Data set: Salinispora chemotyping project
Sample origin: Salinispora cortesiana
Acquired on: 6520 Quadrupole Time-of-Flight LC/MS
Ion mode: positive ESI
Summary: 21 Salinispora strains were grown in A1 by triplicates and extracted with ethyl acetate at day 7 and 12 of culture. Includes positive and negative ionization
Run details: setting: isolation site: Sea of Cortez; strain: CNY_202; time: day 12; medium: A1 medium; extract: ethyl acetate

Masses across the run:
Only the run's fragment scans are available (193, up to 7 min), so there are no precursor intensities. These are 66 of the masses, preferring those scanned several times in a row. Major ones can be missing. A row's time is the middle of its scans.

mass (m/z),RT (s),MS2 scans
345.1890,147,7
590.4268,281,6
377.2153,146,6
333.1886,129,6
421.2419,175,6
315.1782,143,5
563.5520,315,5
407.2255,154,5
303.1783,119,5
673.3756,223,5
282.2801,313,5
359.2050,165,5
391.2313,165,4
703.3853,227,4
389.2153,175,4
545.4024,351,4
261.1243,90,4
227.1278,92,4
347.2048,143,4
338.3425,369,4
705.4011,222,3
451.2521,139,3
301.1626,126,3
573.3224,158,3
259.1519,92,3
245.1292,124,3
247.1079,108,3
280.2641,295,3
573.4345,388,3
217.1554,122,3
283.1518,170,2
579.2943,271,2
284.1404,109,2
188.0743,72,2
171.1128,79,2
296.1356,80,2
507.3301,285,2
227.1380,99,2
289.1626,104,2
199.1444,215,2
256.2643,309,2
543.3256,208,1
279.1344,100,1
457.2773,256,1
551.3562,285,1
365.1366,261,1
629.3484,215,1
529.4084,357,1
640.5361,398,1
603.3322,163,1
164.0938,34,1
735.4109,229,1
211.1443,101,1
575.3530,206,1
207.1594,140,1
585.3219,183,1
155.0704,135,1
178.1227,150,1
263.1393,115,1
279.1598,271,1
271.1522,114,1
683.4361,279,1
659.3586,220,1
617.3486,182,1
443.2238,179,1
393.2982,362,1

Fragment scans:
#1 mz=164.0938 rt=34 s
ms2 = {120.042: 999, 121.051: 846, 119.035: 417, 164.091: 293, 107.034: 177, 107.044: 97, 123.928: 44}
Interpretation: [M+H]+ of C7H9N5, probably 6-dimethylaminopurine, CN(C)c1ncnc2nc[nH]c12.
Peaks: 107.034: C4H3N4+ (loss of C3H7N) | 119.035: C5H3N4+ (loss of C2H7N) | 120.042: C5H4N4+• | 121.051: C5H5N4+ (loss of C2H5N) | 164.091: precursor
Structure candidates for C7H9N5 [M+H]+, most likely first: 6-dimethylaminopurine, CN(C)c1ncnc2nc[nH]c12 (0.86) | none of these (0.14)

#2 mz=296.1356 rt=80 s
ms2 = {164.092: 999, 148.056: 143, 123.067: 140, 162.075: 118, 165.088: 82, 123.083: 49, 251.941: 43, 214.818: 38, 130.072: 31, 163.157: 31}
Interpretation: Tentatively N6,N6-Dimethyladenosine, CN(C)c1ncnc2c1ncn2C1OC(CO)C(O)C1O or a related isomer (C12H17N5O4, [M+H]+). Class: Purine nucleosides.
Peaks: 123.067: C5H7N4+ | 162.075: C6H12NO4+ | 164.092: C7H10N5+ | 165.088: C5H13N2O4+
Structure candidates for C12H17N5O4 [M+H]+, most likely first: N6,N6-Dimethyladenosine, CN(C)c1ncnc2c1ncn2C1OC(CO)C(O)C1O (0.43) | none of these (0.57)

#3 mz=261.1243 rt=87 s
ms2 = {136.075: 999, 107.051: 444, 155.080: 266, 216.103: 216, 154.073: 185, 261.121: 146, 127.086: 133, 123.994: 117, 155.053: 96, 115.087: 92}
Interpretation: [M+H]+ of C14H16N2O3; probably cyclo(tyrosyl-prolyl), O=C1NC(Cc2ccc(O)cc2)C(=O)N2CCCC12 or a near isomer. Class: Carboxylic acids and derivatives.
Peaks: 115.087: C5H11N2O+ | 127.086: C6H11N2O+ | 136.075: C8H10NO+ | 154.073: C7H10N2O2+• | 155.080: C7H11N2O2+ | 216.103: C13H14NO2+ (loss of CH3NO) | 261.121: precursor

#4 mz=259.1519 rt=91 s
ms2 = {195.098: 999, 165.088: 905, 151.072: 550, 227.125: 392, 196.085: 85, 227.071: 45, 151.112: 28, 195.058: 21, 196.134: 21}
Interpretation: C9H19N6O3+; most likely C9H18N6O3 as [M+H]+. No structure assigned. Class: Triazines.
Peaks: 165.088: C6H9N6+ | 195.098: C7H11N6O+ | 227.125: C8H15N6O2+ (loss of CH4O)
Structure candidates for C9H18N6O3 [M+H]+, most likely first: COCNc1nc(NCOC)nc(NCOC)n1 (0.45) | COCNc1nc(N)nc(N(COC)COC)n1 (0.24) | none of these (0.31)

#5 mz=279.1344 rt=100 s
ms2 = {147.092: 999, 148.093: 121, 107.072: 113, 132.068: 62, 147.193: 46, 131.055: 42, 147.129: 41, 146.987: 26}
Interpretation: [M+H]+ of C14H18N2O4, probably alpha-ribazole, Cc1cc2ncn(C3OC(CO)C(O)C3O)c2cc1C. Class: Nucleoside and nucleotide analogues.
Peaks: 107.072: C7H9N+• | 147.092: C9H11N2+ (*n1cnc2cc(C)c(C)cc21)
Structure candidates for C14H18N2O4 [M+H]+, most likely first: alpha-ribazole, Cc1cc2ncn(C3OC(CO)C(O)C3O)c2cc1C (0.80) | none of these (0.20)

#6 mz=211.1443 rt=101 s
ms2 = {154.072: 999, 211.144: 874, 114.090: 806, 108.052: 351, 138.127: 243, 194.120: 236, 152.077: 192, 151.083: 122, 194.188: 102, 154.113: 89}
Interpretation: Tentatively Cyclo(proline-leucine), CC(C)CC1NC(=O)C2CCCN2C1=O or a related isomer (C11H18N2O2, [M+H]+).
Peaks: 114.090: C6H12NO+ (loss of C5H7NO) | 138.127: C9H16N+ (loss of C2H3NO2) | 154.072: C7H10N2O2+• | 211.144: precursor

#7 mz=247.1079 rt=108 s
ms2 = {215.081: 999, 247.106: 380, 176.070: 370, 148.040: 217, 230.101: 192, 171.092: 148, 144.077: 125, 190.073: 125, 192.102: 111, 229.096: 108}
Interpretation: C13H15N2O3+; most likely C13H14N2O3 as [M+H]+. No structure assigned.
Peaks: 148.040: C8H6NO2+ (loss of C5H9NO) | 171.092: C11H11N2+ (loss of C2H4O3) | 176.070: C10H10NO2+ (loss of C3H5NO) | 190.073: C10H10N2O2+• | 192.102: C11H14NO2+ (loss of C2HNO) | 215.081: C12H11N2O2+ (loss of CH4O) | 229.096: C13H13N2O2+ (loss of H2O) | 247.106: precursor

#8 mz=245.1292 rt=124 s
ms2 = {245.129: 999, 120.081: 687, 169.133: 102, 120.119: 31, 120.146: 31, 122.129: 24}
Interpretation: C14H17N2O2+; most likely C14H16N2O2 as [M+H]+. No structure assigned.
Peaks: 120.081: C8H10N+ | 245.129: precursor
Structure candidates for C14H16N2O2 [M+H]+, most likely first: cyclo(L-Phe-D-Pro), O=C1NC(Cc2ccccc2)C(=O)N2CCCC12 (0.34) | none of these (0.66)

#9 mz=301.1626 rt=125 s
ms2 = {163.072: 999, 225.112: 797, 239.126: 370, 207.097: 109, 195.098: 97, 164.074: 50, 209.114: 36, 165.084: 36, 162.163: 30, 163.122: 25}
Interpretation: C11H21N6O4+; most likely C11H20N6O4 as [M+H]+. No structure assigned.
Peaks: 195.098: C7H11N6O+ | 207.097: C8H11N6O+ | 225.112: C10H15N3O3+•
Structure candidates, most likely first: COCNc1nc(N(CO)COC)nc(N(CO)COC)n1 as [M+H-H2O]+ (0.18) | COCNc1nc(NC(C)=O)nc(N(COC)COC)n1 as [M+H]+ (0.07) | COCN(CO)c1nc(NCO)nc(N(COC)COC)n1 as [M+H-H2O]+ (0.06) | COCNc1nc(N(C)COC)nc(N(C=O)COC)n1 as [M+H]+ (0.04) | none of these (0.65)

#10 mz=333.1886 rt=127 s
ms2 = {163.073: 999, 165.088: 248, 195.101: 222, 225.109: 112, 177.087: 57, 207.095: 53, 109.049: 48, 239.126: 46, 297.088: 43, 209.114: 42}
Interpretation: C12H25N6O5+; most likely C12H24N6O5 as [M+H]+. No structure assigned.
Peaks: 109.049: C3H9O4+ | 163.073: C6H7N6+ | 165.088: C6H9N6+ | 209.114: C7H17N2O5+ | 225.109: C10H15N3O3+• | 239.126: C9H15N6O2+
Structure candidates for C12H24N6O5 [M+H]+, most likely first: COCN(COC)c1nc(NCO)nc(N(COC)COC)n1 (0.47) | COCNc1nc(N(CO)COC)nc(N(COC)COC)n1 (0.30) | none of these (0.23)

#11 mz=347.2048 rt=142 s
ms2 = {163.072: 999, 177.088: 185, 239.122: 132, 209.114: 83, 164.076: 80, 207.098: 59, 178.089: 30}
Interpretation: Tentatively COCNc1nc(N(COC)COC)nc(N(COC)COC)n1 (C13H26N6O5, [M+H]+). Class: Triazines.
Peaks: 177.088: C7H9N6+ | 207.098: C7H15N2O5+ | 209.114: C7H17N2O5+
Structure candidates for C13H26N6O5 [M+H]+, most likely first: COCNc1nc(N(COC)COC)nc(N(COC)COC)n1 (0.69) | none of these (0.31)

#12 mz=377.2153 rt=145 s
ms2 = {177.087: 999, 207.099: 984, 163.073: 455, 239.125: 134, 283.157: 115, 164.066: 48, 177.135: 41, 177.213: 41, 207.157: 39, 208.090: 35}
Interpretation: [M+H]+ of C14H28N6O6; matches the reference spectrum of COCN(CO)c1nc(N(COC)COC)nc(N(COC)COC)n1.
Peaks: 163.073: C6H7N6+ | 207.099: C8H11N6O+ | 239.125: C8H19N2O6+

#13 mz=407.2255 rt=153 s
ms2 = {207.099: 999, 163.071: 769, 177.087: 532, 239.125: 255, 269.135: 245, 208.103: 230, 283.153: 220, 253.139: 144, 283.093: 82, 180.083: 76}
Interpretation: C15H31N6O7+; most likely C15H30N6O7 as [M+H]+. No structure assigned.
Peaks: 163.071: C5H11N2O4+ | 239.125: C8H19N2O6+ | 253.139: C9H21N2O6+ | 269.135: C9H21N2O7+ | 283.153: C13H21N3O4+•
Structure candidates for C15H30N6O7 [M+H]+, most likely first: COCOCN(COC)c1nc(N(CO)COC)nc(N(COC)COC)n1 (0.49) | none of these (0.51)

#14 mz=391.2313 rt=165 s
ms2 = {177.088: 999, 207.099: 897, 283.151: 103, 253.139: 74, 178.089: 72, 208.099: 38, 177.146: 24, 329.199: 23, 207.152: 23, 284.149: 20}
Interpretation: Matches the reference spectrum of Hexa(methoxymethyl)melamine. Formula C15H30N6O6, ion [M+H]+, structure COCN(COC)c1nc(N(COC)COC)nc(N(COC)COC)n1. (Organic nitrogen compounds / Organonitrogen compounds).
Peaks: 177.088: C7H9N6+ | 207.099: C8H11N6O+ | 253.139: C9H21N2O6+ | 283.151: C13H21N3O4+•

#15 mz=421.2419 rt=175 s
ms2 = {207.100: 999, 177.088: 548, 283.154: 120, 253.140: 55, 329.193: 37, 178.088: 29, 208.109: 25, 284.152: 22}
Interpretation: [M+H]+ of C16H32N6O7, probably COCOCN(COC)c1nc(N(COC)COC)nc(N(COC)COC)n1. Class: Organonitrogen compounds.
Peaks: 253.140: C9H21N2O6+
Structure candidates for C16H32N6O7 [M+H]+, most likely first: COCOCN(COC)c1nc(N(COC)COC)nc(N(COC)COC)n1 (0.75) | none of these (0.25)

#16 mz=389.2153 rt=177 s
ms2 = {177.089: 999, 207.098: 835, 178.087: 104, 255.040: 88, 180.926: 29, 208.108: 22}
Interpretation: C15H29N6O6+; most likely C15H28N6O6 as [M+H]+. No structure assigned.
Peaks: 177.089: C7H9N6+ | 178.087: C10H12NO2+
Structure candidates for C15H28N6O6 [M+H]+, most likely first: COCN(COC)c1nc(N(COC)COC)nc(N2COC(C)OC2)n1 (0.10) | COCN(COC)c1nc(N(COC)COC)nc(N(COC)C(C)=O)n1 (in silico) (0.03) | none of these (0.87)

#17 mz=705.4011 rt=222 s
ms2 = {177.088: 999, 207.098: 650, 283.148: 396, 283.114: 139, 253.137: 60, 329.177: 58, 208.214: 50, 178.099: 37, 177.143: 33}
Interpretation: Formula only (level 4): C44H50F2N4O2, [M+H]+.
Peaks: 177.088: C9H11N3O+• | 207.098: C13H13F2+ | 253.137: C18H18F+ | 283.114: C18H16FO2+

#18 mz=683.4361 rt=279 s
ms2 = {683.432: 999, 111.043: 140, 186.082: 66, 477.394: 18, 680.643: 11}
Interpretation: Tentatively CCCCCCCCCc1ccc(OCCOCCOCCOCCOCCOCCOCCOCCOCCOCCO)cc1 (C35H64O11, [M+Na]+). Another ion of the same compound would help confirm this.
Peaks: 111.043: C6H7O2+ | 683.432: precursor

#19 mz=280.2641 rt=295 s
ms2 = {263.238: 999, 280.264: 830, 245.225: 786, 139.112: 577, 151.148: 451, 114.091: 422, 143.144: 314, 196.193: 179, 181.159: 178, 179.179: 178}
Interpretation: Likely the lipid FA 18:2 amide (C18H33NO, [M+H]+).
Peaks: 114.091: C6H12NO+ | 139.112: C9H15O+ | 143.144: C9H19O+ | 151.148: C11H19+ | 179.179: C13H23+ | 181.159: C12H21O+ (loss of C6H13N) | 245.225: C18H29+ (loss of H2O + NH3) | 263.238: C18H31O+ (loss of NH3) | 280.264: precursor

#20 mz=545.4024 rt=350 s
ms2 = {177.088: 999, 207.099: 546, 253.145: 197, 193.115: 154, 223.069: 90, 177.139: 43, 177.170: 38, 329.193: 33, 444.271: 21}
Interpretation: C26H53N6O6+; most likely C26H52N6O6 as [M+H]+. No structure assigned. A better scan would help confirm this.
Peaks: 177.139: C11H17N2+ | 207.099: C8H11N6O+
Structure candidates for C26H52N6O6 [M+H]+, most likely first: CCCCCCCCCCCCOCN(COC)c1nc(N(COC)COC)nc(N(COC)COC)n1 (in silico) (0.16) | none of these (0.84)

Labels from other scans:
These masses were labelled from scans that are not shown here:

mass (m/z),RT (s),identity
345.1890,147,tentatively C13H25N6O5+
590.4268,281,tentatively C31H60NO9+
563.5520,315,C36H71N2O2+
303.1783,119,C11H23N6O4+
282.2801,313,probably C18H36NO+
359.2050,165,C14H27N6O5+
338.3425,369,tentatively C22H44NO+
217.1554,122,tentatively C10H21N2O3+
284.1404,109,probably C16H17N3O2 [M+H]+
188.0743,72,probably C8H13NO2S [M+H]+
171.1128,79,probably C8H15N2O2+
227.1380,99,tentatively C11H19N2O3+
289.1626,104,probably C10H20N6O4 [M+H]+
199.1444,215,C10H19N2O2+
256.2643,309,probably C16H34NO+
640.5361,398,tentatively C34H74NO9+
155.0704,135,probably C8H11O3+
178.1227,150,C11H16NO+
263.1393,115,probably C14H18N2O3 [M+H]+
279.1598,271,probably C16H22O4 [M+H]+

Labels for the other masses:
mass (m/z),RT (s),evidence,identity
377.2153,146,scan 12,"putatively COCN(CO)c1nc(N(COC)COC)nc(N(COC)COC)n1, C14H28N6O6 [M+H]+, usually a lab contaminant"
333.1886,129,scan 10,probably C12H24N6O5 [M+H]+
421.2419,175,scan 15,"likely COCOCN(COC)c1nc(N(COC)COC)nc(N(COC)COC)n1, C16H32N6O7 [M+H]+, usually a lab contaminant"
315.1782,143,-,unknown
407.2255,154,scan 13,probably C15H30N6O7 [M+H]+
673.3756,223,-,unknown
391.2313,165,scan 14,"putatively Hexa(methoxymethyl)melamine, C15H30N6O6 [M+H]+, usually a lab contaminant"
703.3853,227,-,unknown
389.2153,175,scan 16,probably C15H28N6O6 [M+H]+
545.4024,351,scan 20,probably C26H52N6O6 [M+H]+
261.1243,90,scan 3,"likely cyclo(tyrosyl-prolyl) or an isomer, C14H16N2O3 [M+H]+"
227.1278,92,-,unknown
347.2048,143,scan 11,"tentatively COCNc1nc(N(COC)COC)nc(N(COC)COC)n1, C13H26N6O5 [M+H]+, usually a lab contaminant"
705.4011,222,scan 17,probably C44H50F2N4O2 [M+H]+
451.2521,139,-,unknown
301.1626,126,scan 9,probably C11H20N6O4 [M+H]+
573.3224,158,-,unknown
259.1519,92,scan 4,probably C9H18N6O3 [M+H]+
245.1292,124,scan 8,probably C14H16N2O2 [M+H]+
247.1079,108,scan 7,probably C13H14N2O3 [M+H]+
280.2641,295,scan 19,"likely FA 18:2 amide, C18H33NO [M+H]+"
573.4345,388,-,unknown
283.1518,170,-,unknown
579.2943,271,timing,probably [2M+Na]+ of the molecule that gives 279.1598 (C16H22O4)
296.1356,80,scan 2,"tentatively N6,N6-Dimethyladenosine or an isomer, C12H17N5O4 [M+H]+"
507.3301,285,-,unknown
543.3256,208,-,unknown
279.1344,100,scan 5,"likely alpha-ribazole, C14H18N2O4 [M+H]+"
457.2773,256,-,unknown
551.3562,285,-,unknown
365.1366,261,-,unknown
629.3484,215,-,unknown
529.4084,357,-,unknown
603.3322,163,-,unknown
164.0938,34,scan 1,"likely 6-dimethylaminopurine, C7H9N5 [M+H]+"
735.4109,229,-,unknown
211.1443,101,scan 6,"tentatively Cyclo(proline-leucine) or an isomer, C11H18N2O2 [M+H]+"
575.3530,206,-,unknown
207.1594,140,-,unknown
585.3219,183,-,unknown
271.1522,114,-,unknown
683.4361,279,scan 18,"tentatively CCCCCCCCCc1ccc(OCCOCCOCCOCCOCCOCCOCCOCCOCCOCCO)cc1, C35H64O11 [M+Na]+, usually a lab contaminant"
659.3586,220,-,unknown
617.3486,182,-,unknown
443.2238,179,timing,"probably [M+Na]+ of the molecule that gives 421.2419 (likely COCOCN(COC)c1nc(N(COC)COC)nc(N(COC)COC)n1), usually a lab contaminant"
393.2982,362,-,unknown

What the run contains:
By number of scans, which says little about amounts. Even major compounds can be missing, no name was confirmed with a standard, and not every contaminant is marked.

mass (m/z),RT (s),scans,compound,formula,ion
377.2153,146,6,"putatively COCN(CO)c1nc(N(COC)COC)nc(N(COC)COC)n1, usually a lab contaminant",C14H28N6O6,[M+H]+
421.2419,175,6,"likely COCOCN(COC)c1nc(N(COC)COC)nc(N(COC)COC)n1, usually a lab contaminant",C16H32N6O7,[M+H]+
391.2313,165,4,"putatively Hexa(methoxymethyl)melamine, usually a lab contaminant",C15H30N6O6,[M+H]+
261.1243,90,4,likely cyclo(tyrosyl-prolyl) or an isomer,C14H16N2O3,[M+H]+
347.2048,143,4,"tentatively COCNc1nc(N(COC)COC)nc(N(COC)COC)n1, usually a lab contaminant",C13H26N6O5,[M+H]+
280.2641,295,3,likely FA 18:2 amide,C18H33NO,[M+H]+
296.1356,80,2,"tentatively N6,N6-Dimethyladenosine or an isomer",C12H17N5O4,[M+H]+
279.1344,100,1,likely alpha-ribazole,C14H18N2O4,[M+H]+
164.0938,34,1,likely 6-dimethylaminopurine,C7H9N5,[M+H]+
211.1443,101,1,tentatively Cyclo(proline-leucine) or an isomer,C11H18N2O2,[M+H]+
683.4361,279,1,"tentatively CCCCCCCCCc1ccc(OCCOCCOCCOCCOCCOCCOCCOCCOCCOCCO)cc1, usually a lab contaminant",C35H64O11,[M+Na]+